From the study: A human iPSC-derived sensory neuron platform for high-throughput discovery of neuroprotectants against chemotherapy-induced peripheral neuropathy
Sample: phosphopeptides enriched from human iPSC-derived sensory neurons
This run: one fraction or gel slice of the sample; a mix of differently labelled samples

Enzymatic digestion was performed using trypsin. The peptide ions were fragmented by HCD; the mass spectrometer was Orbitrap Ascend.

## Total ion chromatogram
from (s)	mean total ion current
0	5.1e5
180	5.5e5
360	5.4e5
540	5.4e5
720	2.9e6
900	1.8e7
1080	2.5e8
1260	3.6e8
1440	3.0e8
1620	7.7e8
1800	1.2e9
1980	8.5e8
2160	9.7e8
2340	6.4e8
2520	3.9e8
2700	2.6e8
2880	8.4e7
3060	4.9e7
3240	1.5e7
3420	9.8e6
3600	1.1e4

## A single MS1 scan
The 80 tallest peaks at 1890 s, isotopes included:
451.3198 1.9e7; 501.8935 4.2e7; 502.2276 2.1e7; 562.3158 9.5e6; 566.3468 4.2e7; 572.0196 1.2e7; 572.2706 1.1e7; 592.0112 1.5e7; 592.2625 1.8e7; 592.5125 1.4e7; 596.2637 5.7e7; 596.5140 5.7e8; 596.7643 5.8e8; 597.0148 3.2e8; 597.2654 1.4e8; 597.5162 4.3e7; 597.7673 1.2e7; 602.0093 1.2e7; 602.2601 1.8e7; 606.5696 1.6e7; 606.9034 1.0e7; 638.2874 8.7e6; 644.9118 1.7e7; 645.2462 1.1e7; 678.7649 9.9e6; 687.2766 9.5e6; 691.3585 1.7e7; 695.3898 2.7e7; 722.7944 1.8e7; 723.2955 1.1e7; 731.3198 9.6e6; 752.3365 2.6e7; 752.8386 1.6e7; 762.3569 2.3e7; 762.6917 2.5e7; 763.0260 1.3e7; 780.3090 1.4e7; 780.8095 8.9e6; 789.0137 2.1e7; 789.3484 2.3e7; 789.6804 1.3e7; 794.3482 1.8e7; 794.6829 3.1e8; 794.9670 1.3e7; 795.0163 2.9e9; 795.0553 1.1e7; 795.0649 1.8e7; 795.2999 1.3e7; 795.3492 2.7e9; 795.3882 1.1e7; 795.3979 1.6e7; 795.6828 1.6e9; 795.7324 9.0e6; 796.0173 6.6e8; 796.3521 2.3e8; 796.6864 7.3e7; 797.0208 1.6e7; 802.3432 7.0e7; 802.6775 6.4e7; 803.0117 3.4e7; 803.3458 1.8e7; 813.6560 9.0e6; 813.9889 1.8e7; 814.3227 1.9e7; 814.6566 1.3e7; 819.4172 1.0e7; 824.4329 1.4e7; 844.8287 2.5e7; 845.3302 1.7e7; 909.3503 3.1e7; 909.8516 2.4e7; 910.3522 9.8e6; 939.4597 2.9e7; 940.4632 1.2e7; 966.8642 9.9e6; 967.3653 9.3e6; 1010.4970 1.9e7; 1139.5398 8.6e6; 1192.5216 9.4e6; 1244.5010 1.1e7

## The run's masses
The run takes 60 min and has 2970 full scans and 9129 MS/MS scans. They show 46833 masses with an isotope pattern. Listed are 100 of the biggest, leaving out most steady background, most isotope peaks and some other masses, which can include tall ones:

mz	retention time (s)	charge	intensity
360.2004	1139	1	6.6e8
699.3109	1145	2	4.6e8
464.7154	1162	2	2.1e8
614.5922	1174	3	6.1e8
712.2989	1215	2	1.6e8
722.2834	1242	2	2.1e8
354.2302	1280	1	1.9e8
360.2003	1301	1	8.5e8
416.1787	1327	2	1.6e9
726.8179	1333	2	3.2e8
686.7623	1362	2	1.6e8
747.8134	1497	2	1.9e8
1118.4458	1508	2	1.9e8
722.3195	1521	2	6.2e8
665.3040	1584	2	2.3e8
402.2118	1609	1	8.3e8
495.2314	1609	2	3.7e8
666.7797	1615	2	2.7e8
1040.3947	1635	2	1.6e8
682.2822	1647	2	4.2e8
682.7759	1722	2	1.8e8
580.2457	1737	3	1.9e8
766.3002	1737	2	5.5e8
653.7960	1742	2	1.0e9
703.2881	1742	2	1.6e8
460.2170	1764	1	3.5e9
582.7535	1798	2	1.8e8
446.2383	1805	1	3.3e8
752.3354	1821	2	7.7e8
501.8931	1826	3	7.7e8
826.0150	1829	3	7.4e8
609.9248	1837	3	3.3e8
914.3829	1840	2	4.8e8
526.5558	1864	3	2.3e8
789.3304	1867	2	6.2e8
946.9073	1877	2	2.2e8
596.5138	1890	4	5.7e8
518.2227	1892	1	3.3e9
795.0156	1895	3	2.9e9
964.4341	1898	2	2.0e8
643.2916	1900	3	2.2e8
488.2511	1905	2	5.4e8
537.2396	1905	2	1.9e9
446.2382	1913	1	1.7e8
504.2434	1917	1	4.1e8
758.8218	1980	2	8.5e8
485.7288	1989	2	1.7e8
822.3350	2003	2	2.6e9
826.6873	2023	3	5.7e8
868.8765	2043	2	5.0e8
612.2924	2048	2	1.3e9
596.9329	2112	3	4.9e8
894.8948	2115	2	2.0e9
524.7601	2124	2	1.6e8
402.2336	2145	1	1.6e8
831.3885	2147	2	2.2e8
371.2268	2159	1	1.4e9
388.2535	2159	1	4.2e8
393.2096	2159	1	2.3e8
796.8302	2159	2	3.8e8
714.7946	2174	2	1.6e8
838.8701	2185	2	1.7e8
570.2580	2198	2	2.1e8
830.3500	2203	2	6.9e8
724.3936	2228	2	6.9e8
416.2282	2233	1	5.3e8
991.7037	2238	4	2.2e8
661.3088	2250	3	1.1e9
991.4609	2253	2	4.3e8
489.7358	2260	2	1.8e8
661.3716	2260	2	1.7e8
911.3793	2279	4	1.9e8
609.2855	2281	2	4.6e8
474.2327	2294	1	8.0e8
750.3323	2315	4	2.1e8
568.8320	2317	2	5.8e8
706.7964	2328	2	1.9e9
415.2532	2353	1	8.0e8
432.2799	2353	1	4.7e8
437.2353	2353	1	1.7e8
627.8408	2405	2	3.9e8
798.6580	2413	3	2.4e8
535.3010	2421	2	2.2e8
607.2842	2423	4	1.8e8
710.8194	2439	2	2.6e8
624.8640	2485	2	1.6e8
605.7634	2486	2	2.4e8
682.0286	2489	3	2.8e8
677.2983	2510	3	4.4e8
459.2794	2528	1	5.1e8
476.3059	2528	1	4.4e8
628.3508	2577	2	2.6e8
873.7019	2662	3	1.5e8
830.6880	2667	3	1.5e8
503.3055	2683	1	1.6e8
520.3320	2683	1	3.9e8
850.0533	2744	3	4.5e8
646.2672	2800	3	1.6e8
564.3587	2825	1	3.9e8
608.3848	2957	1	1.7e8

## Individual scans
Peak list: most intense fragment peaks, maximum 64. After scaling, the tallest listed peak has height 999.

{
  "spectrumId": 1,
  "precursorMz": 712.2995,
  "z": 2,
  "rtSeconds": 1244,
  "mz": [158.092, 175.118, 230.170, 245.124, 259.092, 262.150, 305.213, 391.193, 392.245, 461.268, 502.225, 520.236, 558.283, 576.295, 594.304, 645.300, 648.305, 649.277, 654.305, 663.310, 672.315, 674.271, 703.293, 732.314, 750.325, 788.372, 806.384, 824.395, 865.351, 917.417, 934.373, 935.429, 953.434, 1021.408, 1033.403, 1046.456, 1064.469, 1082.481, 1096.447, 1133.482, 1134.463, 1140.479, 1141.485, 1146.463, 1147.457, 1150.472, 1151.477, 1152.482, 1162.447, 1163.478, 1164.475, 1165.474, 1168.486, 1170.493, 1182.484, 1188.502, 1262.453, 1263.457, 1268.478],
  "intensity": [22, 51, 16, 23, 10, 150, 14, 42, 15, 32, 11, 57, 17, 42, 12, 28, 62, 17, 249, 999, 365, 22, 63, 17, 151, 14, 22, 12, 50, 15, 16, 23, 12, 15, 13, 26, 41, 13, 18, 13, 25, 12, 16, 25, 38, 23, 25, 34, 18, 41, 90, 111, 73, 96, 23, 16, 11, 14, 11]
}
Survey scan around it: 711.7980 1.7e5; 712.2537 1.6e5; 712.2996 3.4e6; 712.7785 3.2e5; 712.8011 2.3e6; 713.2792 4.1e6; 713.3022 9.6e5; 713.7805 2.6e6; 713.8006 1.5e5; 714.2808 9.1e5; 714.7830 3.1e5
Sequence: (+304.21)-SS(+79.97)DTEEESR
Probability: 98%
From: Serine/Arginine-related protein 53 (RSRC1, Q96IZ7)
Interpreted peaks: 663.31 (parent-H3PO4++), 750.33 (y6), 262.15 (y2), 703.29 (parent-H2O++), 520.24 (y4), 175.12 (y1), 865.35 (y7), 391.19 (y3), 576.30 (b3-H3PO4), 1064.47 (b7-H3PO4), 461.27 (b2-H3PO4), 245.12 (y2-NH3), 935.43 (b6-H3PO4), 674.27 (b3), 806.38 (b5-H3PO4), 158.09 (y1-NH3), 1162.45 (b7), 732.31 (y6-H2O), 649.28 (y5), 934.37 (y8-H3PO4), 392.25 (b1), 305.21 (intact tag), 1033.40 (b6), 502.23 (y4-H2O), 259.09 (EE internal)

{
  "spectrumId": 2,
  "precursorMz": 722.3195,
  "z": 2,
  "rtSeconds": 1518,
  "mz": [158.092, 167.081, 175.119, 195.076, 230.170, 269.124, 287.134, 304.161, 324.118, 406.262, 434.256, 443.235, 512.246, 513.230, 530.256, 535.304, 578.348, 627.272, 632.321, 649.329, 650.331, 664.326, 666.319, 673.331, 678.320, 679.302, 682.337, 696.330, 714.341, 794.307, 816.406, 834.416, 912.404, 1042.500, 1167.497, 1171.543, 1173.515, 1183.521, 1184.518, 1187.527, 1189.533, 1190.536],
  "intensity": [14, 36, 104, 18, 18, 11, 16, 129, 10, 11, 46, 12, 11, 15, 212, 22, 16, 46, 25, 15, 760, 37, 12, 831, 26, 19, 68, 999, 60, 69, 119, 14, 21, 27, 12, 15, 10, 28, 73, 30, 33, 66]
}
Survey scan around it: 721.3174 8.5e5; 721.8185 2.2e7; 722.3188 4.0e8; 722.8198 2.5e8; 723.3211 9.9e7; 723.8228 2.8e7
Sequence: (+304.21)-ETDPS(+79.97)PEER
Probability: 99%
From: Band 4.1-like protein 1 (EPB41L1, Q9H4G0)
Interpreted peaks: 696.33 (y6-H3PO4), 673.33 (parent-H3PO4++), 650.33 (b3), 530.26 (y4), 304.16 (y2), 816.41 (b5-H3PO4), 175.12 (y1), 794.31 (y6), 434.26 (b1), 1042.50 (b7-H3PO4), 632.32 (b3-H2O), 535.30 (b2), 912.40 (y8-H3PO4), 287.13 (y2-NH3), 513.23 (y4-NH3), 1171.54 (b8-H3PO4), 158.09 (y1-NH3), 512.25 (y4-H2O), 406.26 (a1)

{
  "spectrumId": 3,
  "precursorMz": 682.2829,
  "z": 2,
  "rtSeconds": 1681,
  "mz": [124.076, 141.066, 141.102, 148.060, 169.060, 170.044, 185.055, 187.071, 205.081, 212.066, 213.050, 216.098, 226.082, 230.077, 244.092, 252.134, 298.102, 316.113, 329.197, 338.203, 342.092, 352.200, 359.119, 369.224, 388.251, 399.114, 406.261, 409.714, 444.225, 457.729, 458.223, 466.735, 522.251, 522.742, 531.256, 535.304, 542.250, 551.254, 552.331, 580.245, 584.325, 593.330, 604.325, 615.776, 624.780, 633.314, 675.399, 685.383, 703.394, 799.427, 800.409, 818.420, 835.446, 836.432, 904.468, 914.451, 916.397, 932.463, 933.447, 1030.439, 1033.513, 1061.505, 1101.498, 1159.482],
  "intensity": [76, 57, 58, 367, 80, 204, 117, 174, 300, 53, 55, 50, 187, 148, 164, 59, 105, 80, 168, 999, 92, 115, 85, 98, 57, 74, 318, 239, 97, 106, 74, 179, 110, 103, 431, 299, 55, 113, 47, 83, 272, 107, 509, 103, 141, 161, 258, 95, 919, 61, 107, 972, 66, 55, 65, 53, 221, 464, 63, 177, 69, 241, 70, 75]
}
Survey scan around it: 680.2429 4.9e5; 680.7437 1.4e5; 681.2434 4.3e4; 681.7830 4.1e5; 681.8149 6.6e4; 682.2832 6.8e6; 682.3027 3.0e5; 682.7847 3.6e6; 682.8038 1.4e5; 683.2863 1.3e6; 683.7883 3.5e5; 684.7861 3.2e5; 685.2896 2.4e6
Sequence: (+304.21)-TES(+79.97)VDNEGE
Probability: 99%
From: High mobility group nucleosome-binding domain-containing protein 3 (HMGN3, Q15651)
Interpreted peaks: 818.42 (b5-H3PO4), 703.39 (b4-H3PO4), 604.33 (b3-H3PO4), 932.46 (b6-H3PO4), 148.06 (y1), 406.26 (b1), 205.08 (y2), 535.30 (b2), 1061.51 (b7-H3PO4), 916.40 (b5), 226.08 (NE-H2O internal), 1030.44 (b6), 187.07 (y2-H2O), 244.09 (NE internal), 230.08 (DN internal), 359.12 (DNE internal), 316.11 (y3-H2O), 1159.48 (b7), 216.10 (NE-CO internal)

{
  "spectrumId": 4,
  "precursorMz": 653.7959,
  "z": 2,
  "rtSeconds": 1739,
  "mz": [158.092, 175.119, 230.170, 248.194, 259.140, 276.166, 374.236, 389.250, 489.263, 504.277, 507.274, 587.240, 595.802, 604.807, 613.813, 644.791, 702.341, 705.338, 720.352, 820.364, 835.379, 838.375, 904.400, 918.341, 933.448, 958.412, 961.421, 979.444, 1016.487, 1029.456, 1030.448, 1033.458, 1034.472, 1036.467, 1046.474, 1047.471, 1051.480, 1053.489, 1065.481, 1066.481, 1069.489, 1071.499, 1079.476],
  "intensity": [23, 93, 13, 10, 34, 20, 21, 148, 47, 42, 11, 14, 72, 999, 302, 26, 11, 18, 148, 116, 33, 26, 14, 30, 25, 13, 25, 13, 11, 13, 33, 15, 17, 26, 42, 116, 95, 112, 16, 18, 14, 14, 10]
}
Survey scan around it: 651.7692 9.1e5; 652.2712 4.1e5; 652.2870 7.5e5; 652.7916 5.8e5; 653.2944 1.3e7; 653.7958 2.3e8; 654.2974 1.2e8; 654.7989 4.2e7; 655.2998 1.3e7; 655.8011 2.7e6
Sequence: (+304.21)-S(+79.97)DSEDITR
Probability: 99%
From: Homeobox protein Meis1 (MEIS1, O00470)
Interpreted peaks: 604.81 (parent-H3PO4++), 720.35 (y6), 389.25 (y3), 820.36 (b5-H3PO4), 175.12 (y1), 489.26 (b2-H3PO4), 504.28 (y4), 259.14 (y2-NH3), 835.38 (y7), 918.34 (b5), 644.79 (parent-H2O++), 933.45 (b6-H3PO4), 158.09 (y1-NH3), 276.17 (y2), 705.34 (b4-H3PO4), 587.24 (b2), 702.34 (y6-H2O)

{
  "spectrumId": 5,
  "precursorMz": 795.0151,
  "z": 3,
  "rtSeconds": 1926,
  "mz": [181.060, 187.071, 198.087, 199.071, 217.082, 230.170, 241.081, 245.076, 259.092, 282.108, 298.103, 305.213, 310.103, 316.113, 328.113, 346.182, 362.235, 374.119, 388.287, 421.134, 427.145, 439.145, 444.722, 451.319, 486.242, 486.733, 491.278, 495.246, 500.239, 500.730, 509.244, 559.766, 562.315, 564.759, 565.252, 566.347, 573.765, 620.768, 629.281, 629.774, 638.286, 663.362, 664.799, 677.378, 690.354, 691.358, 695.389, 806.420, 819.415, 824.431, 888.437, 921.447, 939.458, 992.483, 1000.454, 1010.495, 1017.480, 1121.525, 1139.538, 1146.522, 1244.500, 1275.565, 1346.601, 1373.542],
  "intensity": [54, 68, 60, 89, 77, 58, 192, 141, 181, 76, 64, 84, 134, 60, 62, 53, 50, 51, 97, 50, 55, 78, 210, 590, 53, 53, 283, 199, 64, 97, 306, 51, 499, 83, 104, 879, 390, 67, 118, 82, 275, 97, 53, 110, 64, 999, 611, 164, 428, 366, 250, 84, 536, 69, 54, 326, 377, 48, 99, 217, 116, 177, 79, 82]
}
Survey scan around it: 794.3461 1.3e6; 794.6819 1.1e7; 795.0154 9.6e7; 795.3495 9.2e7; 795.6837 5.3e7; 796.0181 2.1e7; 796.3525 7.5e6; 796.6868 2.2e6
Sequence: (+304.21)-GEAEQS(+79.97)EEEADEEDK(+304.21)
Probability: 99%
From: Microtubule-associated protein 1B (MAP1B, P46821)
Interpreted peaks: 691.36 (b4), 566.35 (y2), 695.39 (y3), 451.32 (y1), 939.46 (y5), 562.32 (b3), 819.42 (b5), 1017.48 (b7-H3PO4), 824.43 (y4), 1010.50 (y6), 491.28 (b2), 888.44 (b6-H3PO4), 1146.52 (b8-H3PO4), 241.08 (EE-H2O internal), 259.09 (EE internal), 1275.57 (b9-H3PO4), 806.42 (y4-H2O), 245.08 (DE internal), 1244.50 (b8), 677.38 (y3-H2O), 1139.54 (y7), 663.36 (a4), 921.45 (y5-H2O), 305.21 (intact tag), 1373.54 (b9), 1346.60 (b10-H3PO4), 217.08 (DE-CO internal), 992.48 (y6-H2O), 187.07 (AD internal), 298.10 (EAD-H2O internal), 316.11 (EAD internal), 374.12 (DEE internal), 362.24 (b1), 1121.53 (y7-H2O)

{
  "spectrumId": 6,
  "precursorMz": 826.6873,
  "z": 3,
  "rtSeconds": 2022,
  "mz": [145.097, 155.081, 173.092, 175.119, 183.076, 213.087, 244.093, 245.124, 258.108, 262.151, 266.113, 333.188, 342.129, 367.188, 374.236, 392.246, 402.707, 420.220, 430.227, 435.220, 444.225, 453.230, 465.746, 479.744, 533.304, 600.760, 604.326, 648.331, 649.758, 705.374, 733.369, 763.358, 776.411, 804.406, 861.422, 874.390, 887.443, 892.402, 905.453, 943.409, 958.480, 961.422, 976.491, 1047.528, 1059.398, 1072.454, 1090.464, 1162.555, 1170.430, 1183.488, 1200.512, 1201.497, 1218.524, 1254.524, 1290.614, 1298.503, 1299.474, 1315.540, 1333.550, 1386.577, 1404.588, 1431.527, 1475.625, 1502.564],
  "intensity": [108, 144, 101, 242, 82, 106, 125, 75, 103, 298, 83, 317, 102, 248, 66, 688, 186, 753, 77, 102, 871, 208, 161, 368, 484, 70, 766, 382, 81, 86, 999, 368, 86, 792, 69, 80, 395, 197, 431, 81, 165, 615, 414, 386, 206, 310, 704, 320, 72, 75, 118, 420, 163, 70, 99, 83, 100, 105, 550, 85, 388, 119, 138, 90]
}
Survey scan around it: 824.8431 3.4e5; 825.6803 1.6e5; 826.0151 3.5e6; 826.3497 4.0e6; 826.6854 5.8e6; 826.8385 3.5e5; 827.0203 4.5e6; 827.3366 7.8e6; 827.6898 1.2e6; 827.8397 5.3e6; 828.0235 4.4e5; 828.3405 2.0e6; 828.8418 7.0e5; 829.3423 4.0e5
Sequence: (+304.21)-SPDEATAADQES(+79.97)EDDLSASR
Probability: 99%
From: FERM, ARHGEF and pleckstrin domain-containing protein 1 (FARP1, Q9Y4F1)
Interpreted peaks: 733.37 (b4), 804.41 (b5), 604.33 (b3), 420.22 (y4), 1090.46 (y10-H3PO4), 392.25 (b1), 961.42 (y9-H3PO4), 1333.55 (y12-H3PO4), 533.30 (y5), 905.45 (b6), 976.49 (b7), 887.44 (b6-H2O), 1404.59 (y13-H3PO4), 1047.53 (b8), 648.33 (y6), 763.36 (y7), 1162.56 (b9), 333.19 (y3), 262.15 (y2), 175.12 (y1), 1059.40 (y9), 892.40 (y8), 958.48 (b7-H2O), 1218.52 (y11-H3PO4), 155.08 (AT-H2O internal), 1475.63 (y14-H3PO4), 244.09 (DQ internal), 1431.53 (y12), 145.10 (AT-CO internal), 213.09 (PD internal), 258.11 (QE internal), 342.13 (PDE internal), 173.09 (AT internal), 1299.47 (y11-NH3), 1290.61 (b10), 1502.56 (y13), 705.37 (a4), 776.41 (a5), 874.39 (y8-H2O), 245.12 (y2-NH3), 1170.43 (y10-H2O)

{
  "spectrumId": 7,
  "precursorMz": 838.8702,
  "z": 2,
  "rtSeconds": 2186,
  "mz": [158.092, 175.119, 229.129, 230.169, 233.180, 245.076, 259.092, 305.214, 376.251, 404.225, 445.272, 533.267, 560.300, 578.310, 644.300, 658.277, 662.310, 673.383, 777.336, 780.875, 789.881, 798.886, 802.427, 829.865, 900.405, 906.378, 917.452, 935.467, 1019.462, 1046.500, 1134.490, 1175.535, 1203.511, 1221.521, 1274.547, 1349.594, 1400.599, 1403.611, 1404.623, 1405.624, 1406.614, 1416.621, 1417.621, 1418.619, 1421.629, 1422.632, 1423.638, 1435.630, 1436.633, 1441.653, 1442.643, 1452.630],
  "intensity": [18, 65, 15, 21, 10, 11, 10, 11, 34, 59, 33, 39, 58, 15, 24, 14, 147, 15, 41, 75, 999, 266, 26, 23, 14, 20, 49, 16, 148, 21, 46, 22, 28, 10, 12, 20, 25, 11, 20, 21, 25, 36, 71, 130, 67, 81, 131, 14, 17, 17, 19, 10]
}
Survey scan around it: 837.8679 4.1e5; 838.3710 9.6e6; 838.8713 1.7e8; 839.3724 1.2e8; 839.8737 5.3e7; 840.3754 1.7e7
Sequence: (+304.21)-AS(+79.97)DLEDEESAAR
Probability: 99%
From: Zinc finger CCCH domain-containing protein 18 (ZC3H18, Q86VM9)
Interpreted peaks: 789.88 (parent-H3PO4++), 1019.46 (y9), 662.31 (y6), 175.12 (y1), 404.23 (y4), 560.30 (b3-H3PO4), 917.45 (b6-H3PO4), 1134.49 (y10), 777.34 (y7), 533.27 (y5), 376.25 (b1), 445.27 (b2-H3PO4), 1203.51 (y11-H3PO4), 802.43 (b5-H3PO4), 644.30 (y6-H2O), 829.87 (parent-H2O++), 1175.54 (b8-H3PO4), 1046.50 (b7-H3PO4), 906.38 (y8), 158.09 (y1-NH3), 229.13 (y2-NH3), 673.38 (b4-H3PO4), 658.28 (b3), 900.41 (b5), 245.08 (ED internal), 305.21 (intact tag), 259.09 (EE internal)

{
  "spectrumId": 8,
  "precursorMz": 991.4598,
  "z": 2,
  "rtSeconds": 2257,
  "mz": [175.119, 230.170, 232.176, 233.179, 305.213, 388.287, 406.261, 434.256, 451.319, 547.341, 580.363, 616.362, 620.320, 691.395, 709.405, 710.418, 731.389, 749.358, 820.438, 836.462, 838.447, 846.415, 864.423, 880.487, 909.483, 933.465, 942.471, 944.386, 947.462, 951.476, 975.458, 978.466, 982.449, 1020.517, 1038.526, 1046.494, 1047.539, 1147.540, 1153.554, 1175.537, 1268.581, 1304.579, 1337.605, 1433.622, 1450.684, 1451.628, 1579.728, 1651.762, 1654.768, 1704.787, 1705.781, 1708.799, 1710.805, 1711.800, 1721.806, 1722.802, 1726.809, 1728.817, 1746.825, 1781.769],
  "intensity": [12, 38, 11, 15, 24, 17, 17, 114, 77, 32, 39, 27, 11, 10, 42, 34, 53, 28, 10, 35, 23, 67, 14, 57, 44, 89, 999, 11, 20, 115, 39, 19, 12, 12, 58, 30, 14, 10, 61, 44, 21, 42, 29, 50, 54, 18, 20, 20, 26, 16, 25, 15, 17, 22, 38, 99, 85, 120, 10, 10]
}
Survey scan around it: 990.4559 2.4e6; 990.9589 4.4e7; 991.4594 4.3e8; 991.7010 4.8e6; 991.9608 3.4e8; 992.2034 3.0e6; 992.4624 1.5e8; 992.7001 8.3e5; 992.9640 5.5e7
Sequence: (+304.21)-EIS(+79.97)DDEAEEEK(+304.21)
Probability: 99%
From: Heat shock protein HSP 90-beta (HSP90AB1, P08238) (or a close relative)
Interpreted peaks: 942.47 (parent-H3PO4++), 434.26 (b1), 451.32 (y1), 846.42 (b5-H3PO4), 1153.55 (y7), 1038.53 (y6), 1450.68 (y10-H3PO4), 731.39 (b4-H3PO4), 1433.62 (b10-H3PO4), 909.48 (y5), 1175.54 (b8-H3PO4), 1304.58 (b9-H3PO4), 709.41 (y3), 580.36 (y2), 975.46 (b6-H3PO4), 547.34 (b2), 1046.49 (b7-H3PO4), 1337.61 (y9-H3PO4), 616.36 (b3-H3PO4), 305.21 (intact tag), 838.45 (y4), 1268.58 (y8), 406.26 (a1), 982.45 (parent-H2O++), 1020.52 (y6-H2O), 944.39 (b5), 820.44 (y4-H2O), 691.40 (y3-H2O)

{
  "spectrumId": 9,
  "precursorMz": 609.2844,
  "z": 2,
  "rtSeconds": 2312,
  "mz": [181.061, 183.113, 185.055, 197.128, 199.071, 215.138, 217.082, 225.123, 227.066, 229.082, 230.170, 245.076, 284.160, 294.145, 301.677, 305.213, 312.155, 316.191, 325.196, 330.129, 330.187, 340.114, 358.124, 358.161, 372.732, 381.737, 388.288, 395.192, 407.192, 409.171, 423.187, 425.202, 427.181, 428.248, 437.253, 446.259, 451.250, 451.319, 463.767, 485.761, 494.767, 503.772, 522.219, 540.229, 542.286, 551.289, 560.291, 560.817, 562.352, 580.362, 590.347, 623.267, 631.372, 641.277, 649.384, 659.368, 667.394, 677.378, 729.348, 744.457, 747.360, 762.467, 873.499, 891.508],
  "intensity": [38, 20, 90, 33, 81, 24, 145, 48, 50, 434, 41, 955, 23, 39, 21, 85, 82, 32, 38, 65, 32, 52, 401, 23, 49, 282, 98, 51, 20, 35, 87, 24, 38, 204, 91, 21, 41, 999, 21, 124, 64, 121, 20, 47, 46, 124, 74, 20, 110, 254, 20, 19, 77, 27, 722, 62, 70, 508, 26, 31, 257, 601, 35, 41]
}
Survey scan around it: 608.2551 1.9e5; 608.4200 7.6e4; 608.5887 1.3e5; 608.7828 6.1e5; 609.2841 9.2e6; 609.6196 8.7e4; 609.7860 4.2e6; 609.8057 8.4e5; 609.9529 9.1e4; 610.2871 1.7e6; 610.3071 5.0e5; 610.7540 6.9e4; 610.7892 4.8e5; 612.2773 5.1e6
Sequence: (+42.01)-ADELS(+79.97)EK(+304.21)
Probability: 99%
From: Caveolin-1 (CAV1, Q03135)
Interpreted peaks: 451.32 (y1), 245.08 (DE internal), 649.38 (y3-H3PO4), 762.47 (y4-H3PO4), 229.08 (b2), 358.12 (b3), 381.74 (y4-H3PO4++), 747.36 (y3), 580.36 (y2), 217.08 (DE-CO internal), 503.77 (y6-H3PO4++), 562.35 (y2-H2O), 305.21 (intact tag), 560.29 (parent-H3PO4++), 330.13 (a3), 340.11 (b3-H2O), 227.07 (DE-H2O internal), 540.23 (b5-H3PO4), 891.51 (y5-H3PO4), 729.35 (y3-H2O), 358.16 (DEL internal), 446.26 (y5-H3PO4++)

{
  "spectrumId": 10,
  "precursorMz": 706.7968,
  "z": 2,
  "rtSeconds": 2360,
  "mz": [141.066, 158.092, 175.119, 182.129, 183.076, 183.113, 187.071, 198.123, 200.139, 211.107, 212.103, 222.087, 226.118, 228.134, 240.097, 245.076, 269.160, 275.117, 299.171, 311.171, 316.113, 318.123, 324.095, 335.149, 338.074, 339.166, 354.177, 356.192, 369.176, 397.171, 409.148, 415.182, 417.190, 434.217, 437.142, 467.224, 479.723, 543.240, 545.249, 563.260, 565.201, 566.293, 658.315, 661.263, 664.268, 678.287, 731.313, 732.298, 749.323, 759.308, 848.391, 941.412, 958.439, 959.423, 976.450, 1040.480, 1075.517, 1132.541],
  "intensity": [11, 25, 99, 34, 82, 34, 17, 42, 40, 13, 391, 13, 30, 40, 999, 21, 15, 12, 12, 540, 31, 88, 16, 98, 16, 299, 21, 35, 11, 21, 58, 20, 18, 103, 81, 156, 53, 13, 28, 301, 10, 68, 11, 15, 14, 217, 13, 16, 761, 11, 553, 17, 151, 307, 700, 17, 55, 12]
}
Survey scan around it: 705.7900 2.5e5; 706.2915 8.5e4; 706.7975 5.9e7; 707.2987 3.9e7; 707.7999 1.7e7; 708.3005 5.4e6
Sequence: (+42.01)-AS(+79.97)GVQVADEVC(+57.02)R
Probability: 99%
From: Destrin (DSTN, P60981)
Interpreted peaks: 240.10 (b3-H3PO4), 749.32 (y6), 976.45 (y8), 848.39 (y7), 959.42 (y8-NH3), 563.26 (y4), 339.17 (b4-H3PO4), 678.29 (y5), 467.22 (b5-H3PO4), 958.44 (y8-H2O), 434.22 (y3), 175.12 (y1), 335.15 (y2), 318.12 (y2-NH3), 183.08 (b2-H3PO4), 437.14 (b4), 566.29 (b6-H3PO4), 409.15 (a4), 1075.52 (y9), 479.72 (y8-H2O++), 200.14 (VQ-CO internal), 228.13 (VQ internal), 316.11 (ADE internal), 545.25 (y4-H2O), 158.09 (y1-NH3), 245.08 (DE internal), 415.18 (VADE internal), 417.19 (y3-NH3), 187.07 (AD internal), 732.30 (y6-NH3), 324.10 (S(+79.97)GV internal), 338.07 (b3), 661.26 (y5-NH3), 664.27 (b6), 731.31 (y6-H2O), 1132.54 (y10), 299.17 (QVA internal), 565.20 (b5)

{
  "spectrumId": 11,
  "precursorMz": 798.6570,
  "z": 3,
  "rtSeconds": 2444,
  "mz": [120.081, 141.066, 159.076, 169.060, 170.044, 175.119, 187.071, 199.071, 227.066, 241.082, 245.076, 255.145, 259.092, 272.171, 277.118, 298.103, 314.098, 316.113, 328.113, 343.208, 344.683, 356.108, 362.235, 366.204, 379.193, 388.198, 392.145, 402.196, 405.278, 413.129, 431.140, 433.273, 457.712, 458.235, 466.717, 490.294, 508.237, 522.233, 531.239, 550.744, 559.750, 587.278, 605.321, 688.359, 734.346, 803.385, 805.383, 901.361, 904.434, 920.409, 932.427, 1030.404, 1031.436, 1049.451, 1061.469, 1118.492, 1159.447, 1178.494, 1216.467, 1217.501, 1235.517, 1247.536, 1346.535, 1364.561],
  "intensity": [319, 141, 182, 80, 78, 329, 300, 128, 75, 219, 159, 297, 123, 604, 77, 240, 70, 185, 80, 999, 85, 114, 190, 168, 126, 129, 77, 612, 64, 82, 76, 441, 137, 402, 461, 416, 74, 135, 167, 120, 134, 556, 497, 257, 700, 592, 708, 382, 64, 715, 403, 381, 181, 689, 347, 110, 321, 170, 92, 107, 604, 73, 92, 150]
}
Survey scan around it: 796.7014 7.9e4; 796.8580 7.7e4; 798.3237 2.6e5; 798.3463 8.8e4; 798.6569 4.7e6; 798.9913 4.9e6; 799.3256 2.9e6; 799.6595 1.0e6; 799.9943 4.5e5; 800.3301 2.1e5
Sequence: (+304.21)-GAGDT(+79.97)DEEGEEDAFEDAPR
Probability: 99%
From: Formin-2 (FMN2, Q9NZ56)
Interpreted peaks: 343.21 (y3), 920.41 (y8), 805.38 (y7), 734.35 (y6), 1049.45 (y9), 272.17 (y2), 1235.52 (y11), 803.39 (b6-H3PO4), 587.28 (y5), 605.32 (b4), 433.27 (b2), 490.29 (b3), 932.43 (b7-H3PO4), 458.24 (y4), 901.36 (b6), 1030.40 (b7), 1061.47 (b8-H3PO4), 175.12 (y1), 1159.45 (b8), 120.08 (F immonium), 187.07 (EG internal), 255.15 (y2-NH3), 688.36 (b5-H3PO4), 298.10 (EEG-H2O internal), 241.08 (EE-H2O internal), 362.24 (b1), 316.11 (EEG internal), 159.08 (EG-CO internal), 1031.44 (y9-H2O), 1178.49 (y10), 245.08 (DE internal), 1364.56 (y12), 259.09 (EE internal), 1118.49 (b9-H3PO4), 1217.50 (y11-H2O), 1216.47 (b9), 169.06 (EG-H2O internal), 392.15 (FED internal), 277.12 (FE internal), 431.14 (DEEG internal), 227.07 (DE-H2O internal), 1247.54 (b10-H3PO4), 405.28 (a2)

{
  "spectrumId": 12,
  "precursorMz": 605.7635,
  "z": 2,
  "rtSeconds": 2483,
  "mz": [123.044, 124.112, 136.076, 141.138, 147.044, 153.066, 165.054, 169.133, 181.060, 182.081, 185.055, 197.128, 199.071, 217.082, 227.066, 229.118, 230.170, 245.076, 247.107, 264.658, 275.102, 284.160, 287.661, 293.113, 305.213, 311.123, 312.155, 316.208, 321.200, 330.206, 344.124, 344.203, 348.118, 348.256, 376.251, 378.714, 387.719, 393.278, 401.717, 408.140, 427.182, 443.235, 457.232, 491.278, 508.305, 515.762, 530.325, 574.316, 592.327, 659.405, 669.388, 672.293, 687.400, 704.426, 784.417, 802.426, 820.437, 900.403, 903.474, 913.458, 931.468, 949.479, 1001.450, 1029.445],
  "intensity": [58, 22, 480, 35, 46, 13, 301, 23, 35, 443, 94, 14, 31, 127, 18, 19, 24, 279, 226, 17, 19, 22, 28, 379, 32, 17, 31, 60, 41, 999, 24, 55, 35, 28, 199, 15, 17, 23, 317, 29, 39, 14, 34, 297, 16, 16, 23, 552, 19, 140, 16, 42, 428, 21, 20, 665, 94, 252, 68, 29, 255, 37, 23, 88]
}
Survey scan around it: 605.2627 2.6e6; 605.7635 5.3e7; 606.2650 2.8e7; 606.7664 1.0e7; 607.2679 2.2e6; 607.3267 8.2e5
Sequence: (+304.21)-ADT(+79.97)LDEY
Probability: 99%
From: U6 snRNA-associated Sm-like protein LSm1 (LSM1, O15116)
Interpreted peaks: 802.43 (b5-H3PO4), 574.32 (b3-H3PO4), 136.08 (Y immonium), 182.08 (y1), 687.40 (b4-H3PO4), 293.11 (y2-H2O), 491.28 (b2), 245.08 (DE internal), 931.47 (b6-H3PO4), 900.40 (b5), 376.25 (b1), 217.08 (DE-CO internal), 1029.45 (b6), 672.29 (b3), 305.21 (intact tag), 408.14 (y3-H2O), 348.26 (a1), 1001.45 (a6), 229.12 (LD internal), 227.07 (DE-H2O internal), 311.12 (y2)

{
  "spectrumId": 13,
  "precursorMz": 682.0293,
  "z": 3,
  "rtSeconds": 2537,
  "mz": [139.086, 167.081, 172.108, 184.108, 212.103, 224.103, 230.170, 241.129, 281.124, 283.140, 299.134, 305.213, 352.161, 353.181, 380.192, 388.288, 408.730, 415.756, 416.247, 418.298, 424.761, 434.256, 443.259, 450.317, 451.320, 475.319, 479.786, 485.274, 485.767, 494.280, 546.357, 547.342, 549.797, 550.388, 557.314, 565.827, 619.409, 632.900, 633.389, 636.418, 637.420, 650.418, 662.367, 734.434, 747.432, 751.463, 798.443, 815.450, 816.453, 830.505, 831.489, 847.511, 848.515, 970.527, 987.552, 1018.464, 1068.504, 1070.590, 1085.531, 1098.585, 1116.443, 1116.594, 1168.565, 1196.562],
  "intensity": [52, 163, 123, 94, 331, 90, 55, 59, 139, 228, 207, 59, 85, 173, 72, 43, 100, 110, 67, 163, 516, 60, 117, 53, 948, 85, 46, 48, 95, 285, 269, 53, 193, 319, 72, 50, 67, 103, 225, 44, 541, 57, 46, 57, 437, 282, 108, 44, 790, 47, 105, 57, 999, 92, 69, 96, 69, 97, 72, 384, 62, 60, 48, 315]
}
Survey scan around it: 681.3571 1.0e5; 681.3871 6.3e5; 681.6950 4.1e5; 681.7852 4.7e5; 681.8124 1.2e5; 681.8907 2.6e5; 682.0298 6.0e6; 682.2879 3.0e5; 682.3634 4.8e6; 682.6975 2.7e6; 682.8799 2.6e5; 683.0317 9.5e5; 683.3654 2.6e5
Sequence: (+304.21)-LGASNS(+79.97)PGQPNSVK(+304.21)
Probability: 99%
From: RNA-binding protein 25 (RBM25, P49756)
Interpreted peaks: 848.52 (y5), 451.32 (y1), 816.45 (b6-H3PO4), 637.42 (y3), 424.76 (y5++), 747.43 (b5), 1098.59 (b9-H3PO4), 212.10 (PN internal), 550.39 (y2), 1196.56 (b9), 751.46 (y4), 546.36 (b3), 283.14 (PGQ internal), 633.39 (b4), 299.13 (PNS internal), 418.30 (b1), 281.12 (PNS-H2O internal), 415.76 (y5-H2O++), 831.49 (y5-NH3), 184.11 (PN-CO internal), 970.53 (b8-H3PO4), 475.32 (b2), 557.31 (y8-NH3++), 380.19 (PGQP internal), 1068.50 (b8), 416.25 (y5-NH3++), 619.41 (y3-H2O), 305.21 (intact tag), 734.43 (y4-NH3), 565.83 (y8++), 1168.57 (a9), 830.51 (y5-H2O), 479.79 (y6-H2O++)

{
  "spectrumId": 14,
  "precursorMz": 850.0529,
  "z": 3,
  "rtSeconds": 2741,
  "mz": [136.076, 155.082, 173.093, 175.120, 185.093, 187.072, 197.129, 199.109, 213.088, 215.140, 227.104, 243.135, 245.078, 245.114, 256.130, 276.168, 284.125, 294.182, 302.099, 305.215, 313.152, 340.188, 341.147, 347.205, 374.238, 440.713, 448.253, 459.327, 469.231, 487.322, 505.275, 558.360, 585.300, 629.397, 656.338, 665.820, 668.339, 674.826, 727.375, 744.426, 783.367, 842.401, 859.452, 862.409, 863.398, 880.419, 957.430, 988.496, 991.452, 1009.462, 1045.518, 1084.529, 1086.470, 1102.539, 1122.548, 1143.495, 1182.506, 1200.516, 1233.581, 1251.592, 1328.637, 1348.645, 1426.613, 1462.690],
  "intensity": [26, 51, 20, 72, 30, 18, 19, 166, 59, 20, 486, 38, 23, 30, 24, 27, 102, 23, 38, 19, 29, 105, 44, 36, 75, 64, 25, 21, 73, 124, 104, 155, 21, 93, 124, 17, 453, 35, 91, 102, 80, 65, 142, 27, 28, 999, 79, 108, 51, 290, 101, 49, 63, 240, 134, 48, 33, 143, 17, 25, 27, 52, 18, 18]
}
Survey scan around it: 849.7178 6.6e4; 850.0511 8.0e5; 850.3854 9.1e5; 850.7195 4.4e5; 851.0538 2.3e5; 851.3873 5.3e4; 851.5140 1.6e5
Sequence: (+304.21)-S(+79.97)LAADDEGGPELEPDYGTATR
Probability: 99%
From: Splicing regulator ARVCF (ARVCF, O00192)
Interpreted peaks: 880.42 (y8), 227.10 (PE internal), 668.34 (y6), 1009.46 (y9), 1102.54 (b9-H3PO4), 199.11 (PE-CO internal), 558.36 (b3-H3PO4), 1200.52 (b9), 859.45 (b6-H3PO4), 1122.55 (y10), 487.32 (b2-H3PO4), 656.34 (b3), 988.50 (b7-H3PO4), 340.19 (PEL internal), 505.28 (y5), 284.13 (GPE internal), 744.43 (b5-H3PO4), 1045.52 (b8-H3PO4), 629.40 (b4-H3PO4), 727.38 (b4), 783.37 (y7), 957.43 (b6), 469.23 (PELE internal), 175.12 (y1), 842.40 (b5), 440.71 (y8++), 1086.47 (b7), 213.09 (PD internal), 1348.65 (y12), 991.45 (y9-H2O), 155.08 (GP internal), 1143.50 (b8), 341.15 (EGGP internal), 243.14 (EL internal), 302.10 (ADD internal), 347.21 (y3), 674.83 (y12++), 1182.51 (b9-H2O), 185.09 (PD-CO internal), 863.40 (y8-NH3), 862.41 (y8-H2O), 1328.64 (b11-H3PO4), 276.17 (y2), 136.08 (Y immonium), 1251.59 (y11), 448.25 (y4), 245.08 (DE internal), 585.30 (b2), 173.09 (TA internal), 215.14 (EL-CO internal), 305.22 (intact tag), 187.07 (AD internal), 1426.61 (b11), 1462.69 (y14), 665.82 (y12-H2O++), 1233.58 (y11-H2O)

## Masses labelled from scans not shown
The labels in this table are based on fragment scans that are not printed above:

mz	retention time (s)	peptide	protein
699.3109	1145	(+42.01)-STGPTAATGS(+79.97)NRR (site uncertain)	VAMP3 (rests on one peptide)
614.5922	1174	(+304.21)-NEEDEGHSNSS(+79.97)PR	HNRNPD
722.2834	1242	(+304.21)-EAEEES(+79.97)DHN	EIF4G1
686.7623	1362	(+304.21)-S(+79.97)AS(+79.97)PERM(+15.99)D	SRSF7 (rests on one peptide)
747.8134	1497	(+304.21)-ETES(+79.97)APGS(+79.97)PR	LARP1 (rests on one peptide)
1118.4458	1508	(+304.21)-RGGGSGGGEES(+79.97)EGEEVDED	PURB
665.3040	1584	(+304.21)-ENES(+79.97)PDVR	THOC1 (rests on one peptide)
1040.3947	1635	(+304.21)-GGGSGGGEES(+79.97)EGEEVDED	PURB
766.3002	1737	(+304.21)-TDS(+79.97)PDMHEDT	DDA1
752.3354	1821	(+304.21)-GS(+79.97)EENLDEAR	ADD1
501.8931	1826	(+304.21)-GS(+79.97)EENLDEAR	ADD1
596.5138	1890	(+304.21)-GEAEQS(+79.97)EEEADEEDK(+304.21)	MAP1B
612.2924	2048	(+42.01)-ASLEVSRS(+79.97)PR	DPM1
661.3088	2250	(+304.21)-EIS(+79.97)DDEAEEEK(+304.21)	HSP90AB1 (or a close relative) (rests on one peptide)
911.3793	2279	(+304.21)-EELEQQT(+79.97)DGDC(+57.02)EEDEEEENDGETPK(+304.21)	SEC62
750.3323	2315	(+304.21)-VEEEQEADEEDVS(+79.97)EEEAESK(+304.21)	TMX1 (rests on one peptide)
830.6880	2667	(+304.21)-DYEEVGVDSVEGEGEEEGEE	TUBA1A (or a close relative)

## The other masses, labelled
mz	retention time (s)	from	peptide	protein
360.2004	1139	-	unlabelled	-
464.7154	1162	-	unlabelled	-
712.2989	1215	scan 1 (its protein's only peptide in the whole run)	(+304.21)-SS(+79.97)DTEEESR	RSRC1 (rests on one peptide)
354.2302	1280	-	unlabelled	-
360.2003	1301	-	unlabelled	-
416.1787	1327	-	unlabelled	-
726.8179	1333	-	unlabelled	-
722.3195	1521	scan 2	(+304.21)-ETDPS(+79.97)PEER	EPB41L1
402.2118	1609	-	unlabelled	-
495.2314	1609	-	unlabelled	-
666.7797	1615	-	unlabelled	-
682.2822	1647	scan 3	(+304.21)-TES(+79.97)VDNEGE	HMGN3
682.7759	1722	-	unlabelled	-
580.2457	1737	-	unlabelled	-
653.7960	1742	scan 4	(+304.21)-S(+79.97)DSEDITR	MEIS1
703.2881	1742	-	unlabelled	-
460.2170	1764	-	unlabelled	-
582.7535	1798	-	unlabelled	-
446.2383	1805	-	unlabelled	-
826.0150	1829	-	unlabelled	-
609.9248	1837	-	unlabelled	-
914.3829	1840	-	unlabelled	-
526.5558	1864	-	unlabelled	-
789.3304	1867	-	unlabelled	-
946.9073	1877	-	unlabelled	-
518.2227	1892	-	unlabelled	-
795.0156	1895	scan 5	(+304.21)-GEAEQS(+79.97)EEEADEEDK(+304.21)	MAP1B
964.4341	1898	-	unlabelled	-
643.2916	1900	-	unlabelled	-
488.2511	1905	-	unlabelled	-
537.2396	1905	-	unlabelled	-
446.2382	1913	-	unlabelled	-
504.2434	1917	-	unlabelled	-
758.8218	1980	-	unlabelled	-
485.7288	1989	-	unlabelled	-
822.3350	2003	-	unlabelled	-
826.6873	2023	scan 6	(+304.21)-SPDEATAADQES(+79.97)EDDLSASR	FARP1
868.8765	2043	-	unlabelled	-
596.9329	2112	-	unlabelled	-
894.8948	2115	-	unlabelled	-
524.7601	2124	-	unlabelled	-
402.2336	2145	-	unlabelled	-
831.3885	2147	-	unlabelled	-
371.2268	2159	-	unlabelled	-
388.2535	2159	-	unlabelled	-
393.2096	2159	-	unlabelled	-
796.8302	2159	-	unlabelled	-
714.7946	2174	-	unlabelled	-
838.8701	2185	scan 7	(+304.21)-AS(+79.97)DLEDEESAAR	ZC3H18
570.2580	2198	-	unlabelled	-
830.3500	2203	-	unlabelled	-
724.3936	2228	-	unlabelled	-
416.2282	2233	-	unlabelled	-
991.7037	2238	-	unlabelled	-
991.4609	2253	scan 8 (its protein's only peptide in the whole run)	(+304.21)-EIS(+79.97)DDEAEEEK(+304.21)	HSP90AB1 (or a close relative) (rests on one peptide)
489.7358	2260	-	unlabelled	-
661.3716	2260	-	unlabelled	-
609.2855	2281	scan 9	(+42.01)-ADELS(+79.97)EK(+304.21)	CAV1
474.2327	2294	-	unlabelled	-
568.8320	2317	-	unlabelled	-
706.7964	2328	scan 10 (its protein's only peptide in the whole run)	(+42.01)-AS(+79.97)GVQVADEVC(+57.02)R	DSTN (rests on one peptide)
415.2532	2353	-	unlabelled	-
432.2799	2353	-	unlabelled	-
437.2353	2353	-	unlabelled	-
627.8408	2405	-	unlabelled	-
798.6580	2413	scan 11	(+304.21)-GAGDT(+79.97)DEEGEEDAFEDAPR	FMN2
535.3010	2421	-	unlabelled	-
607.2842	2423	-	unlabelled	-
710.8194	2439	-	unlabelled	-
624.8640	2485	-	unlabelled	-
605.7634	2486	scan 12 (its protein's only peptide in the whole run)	(+304.21)-ADT(+79.97)LDEY	LSM1 (rests on one peptide)
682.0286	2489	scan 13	(+304.21)-LGASNS(+79.97)PGQPNSVK(+304.21)	RBM25
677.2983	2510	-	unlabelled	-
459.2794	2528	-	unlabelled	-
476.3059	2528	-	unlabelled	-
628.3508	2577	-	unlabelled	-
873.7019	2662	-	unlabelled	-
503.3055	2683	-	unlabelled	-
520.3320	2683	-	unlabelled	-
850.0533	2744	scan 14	(+304.21)-S(+79.97)LAADDEGGPELEPDYGTATR	ARVCF
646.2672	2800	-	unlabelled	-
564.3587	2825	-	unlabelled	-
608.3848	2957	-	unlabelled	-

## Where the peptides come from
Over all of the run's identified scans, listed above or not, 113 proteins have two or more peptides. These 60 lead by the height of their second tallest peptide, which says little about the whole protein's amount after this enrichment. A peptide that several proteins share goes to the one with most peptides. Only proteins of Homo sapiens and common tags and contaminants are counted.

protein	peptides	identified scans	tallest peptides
Transcriptional regulator protein Pur-beta (PURB, Q96QR8)	2	6	1.9e8 1.6e8
Nestin (NES, P48681)	10	33	8.1e7 6.9e7 5.7e7
Band 4.1-like protein 1 (EPB41L1, Q9H4G0)	7	20	6.2e8 6.8e7 2.7e7
Alpha-adducin (ADD1, P35611)	3	26	7.7e8 6.7e7 1.0e6
Heterogeneous nuclear ribonucleoproteins C1/C2 (HNRNPC, P07910)	13	30	6.9e7 6.3e7 5.6e7
Tubulin alpha-1A chain (TUBA1A, Q71U36) (or a close relative)	4	18	1.5e8 3.8e7 7.4e6
Microtubule-associated protein 1B (MAP1B, P46821)	8	54	2.9e9 3.7e7 4.2e6
RNA-binding protein 25 (RBM25, P49756)	2	13	2.8e8 3.4e7
Nuclear ubiquitous casein and cyclin-dependent kinase substrate 1 (NUCKS1, Q9H1E3)	4	12	1.0e8 2.9e7 2.7e7
MARCKS-related protein (MARCKSL1, P49006)	3	38	2.0e8 1.9e7 9.0e6
Membrane-associated progesterone receptor component 1 (PGRMC1, O00264)	3	22	2.1e7 1.8e7 6.2e6
FERM, ARHGEF and pleckstrin domain-containing protein 1 (FARP1, Q9Y4F1)	6	15	5.7e8 1.6e7 3.7e6
Dolichol-phosphate mannosyltransferase subunit 1 (DPM1, O60762)	2	10	1.3e9 1.6e7
Translocation protein SEC62 (SEC62, Q99442)	4	18	1.9e8 1.5e7 8.4e6
Serine/arginine-rich splicing factor 4 (SRSF4, Q08170)	4	7	9.8e7 1.4e7 6.9e5
Serine/threonine-protein kinase PRP4 homolog (PRP4K, Q13523)	3	7	1.8e7 1.4e7 1.9e5
Hepatoma-derived growth factor-related protein 2 (HDGFL2, Q7Z4V5)	4	10	7.9e7 1.3e7 5.7e6
Nuclear receptor-binding protein (NRBP1, Q9UHY1)	3	3	3.6e7 1.3e7 0
Ubiquitin carboxyl-terminal hydrolase 39 (USP39, Q53GS9)	3	15	2.1e7 1.2e7 1.0e7
Protein IWS1 homolog (IWS1, Q96ST2)	3	4	3.4e7 1.2e7 0
Nuclear migration protein nudC (NUDC, Q9Y266)	2	4	3.7e7 1.2e7
Zinc finger CCCH domain-containing protein 18 (ZC3H18, Q86VM9)	6	12	1.7e8 1.0e7 1.2e6
WD repeat-containing protein 43 (WDR43, Q15061)	3	5	2.5e7 8.9e6 2.0e6
Protein DEK (DEK, P35659)	3	6	8.6e7 8.3e6 3.5e6
Nucleolar protein 58 (NOP58, Q9Y2X3)	5	7	1.8e7 8.0e6 5.3e6
Serine/arginine repetitive matrix protein 2 (SRRM2, Q9UQ35)	10	20	1.3e7 7.5e6 5.7e6
Caveolin-1 (CAV1, Q03135)	2	6	4.6e8 6.7e6
Zinc finger protein 316 (ZNF316, A6NFI3)	3	7	5.1e7 6.5e6 1.9e6
Glial fibrillary acidic protein (GFAP, P14136)	7	13	8.3e6 6.4e6 5.7e6
Thyroid hormone receptor-associated protein 3 (THRAP3, Q9Y2W1)	4	9	6.6e7 6.1e6 9.1e5
PHD and RING finger domain-containing protein 1 (PHRF1, Q9P1Y6)	2	4	4.0e7 4.6e6
Tubulin alpha-1C chain (TUBA1C, Q9BQE3)	3	6	7.1e6 4.5e6 1.3e6
High mobility group nucleosome-binding domain-containing protein 3 (HMGN3, Q15651)	2	5	4.2e8 4.5e6
Formin-2 (FMN2, Q9NZ56)	4	10	2.4e8 4.1e6 1.5e6
Eukaryotic translation initiation factor 3 subunit C-like protein (EIF3CL, B5ME19) (or a close relative)	2	4	6.3e6 3.9e6
E3 ubiquitin-protein ligase HUWE1 (HUWE1, Q7Z6Z7)	2	3	4.9e6 3.8e6
Y-box-binding protein 1 (YBX1, P67809)	2	2	5.0e6 3.8e6
Apoptotic chromatin condensation inducer in the nucleus (ACIN1, Q9UKV3)	2	2	2.0e7 3.7e6
Cdc42 effector protein 4 (CDC42EP4, Q9H3Q1)	7	8	5.9e6 3.4e6 2.6e6
Bcl-2-associated transcription factor 1 (BCLAF1, Q9NYF8)	2	3	3.8e6 3.4e6
Protein FAM161A (FAM161A, Q3B820)	2	2	3.9e6 3.3e6
Ubiquitin carboxyl-terminal hydrolase 7 (USP7, Q93009)	2	5	1.3e7 3.1e6
Nucleophosmin (NPM1, P06748)	5	8	3.0e6 3.0e6 2.4e6
RNA polymerase-associated protein LEO1 (LEO1, Q8WVC0)	4	6	1.6e7 2.9e6 1.5e6
Clusterin-associated protein 1 (CLUAP1, Q96AJ1)	2	3	7.1e7 2.9e6
RNA-binding motif protein, X chromosome (RBMX, P38159)	2	11	1.7e7 2.7e6
Small glutamine-rich tetratricopeptide repeat-containing protein alpha (SGTA, O43765)	3	3	1.4e7 2.5e6 0
Nuclear receptor-binding protein 2 (NRBP2, Q9NSY0)	2	3	4.4e6 2.4e6
Sal-like protein 2 (SALL2, Q9Y467)	2	3	3.8e6 2.3e6
Serine/arginine repetitive matrix protein 1 (SRRM1, Q8IYB3)	7	18	9.0e6 2.1e6 1.8e6
Eukaryotic translation initiation factor 4B (EIF4B, P23588)	2	8	1.3e8 2.1e6
Spectrin beta chain, non-erythrocytic 1 (SPTBN1, Q01082)	2	4	2.4e6 2.1e6
Protein NDRG2 (NDRG2, Q9UN36)	2	2	3.1e6 2.0e6
Na(+)/H(+) exchange regulatory cofactor NHE-RF1 (NHERF1, O14745)	3	8	7.2e7 1.8e6 0
Pre-mRNA-processing factor 40 homolog A (PRPF40A, O75400)	2	6	1.9e8 1.8e6
Pre-mRNA-splicing factor CWC22 homolog (CWC22, Q9HCG8)	2	2	3.3e6 1.6e6
Acidic leucine-rich nuclear phosphoprotein 32 family member A (ANP32A, P39687)	2	2	1.9e7 1.6e6
Zinc finger CCCH domain-containing protein 15 (ZC3H15, Q8WU90)	2	2	2.5e6 1.5e6
Scaffold attachment factor B1 (SAFB, Q15424)	3	6	1.6e6 1.4e6 0
Protein AHNAK2 (AHNAK2, Q8IVF2)	2	3	2.0e6 1.4e6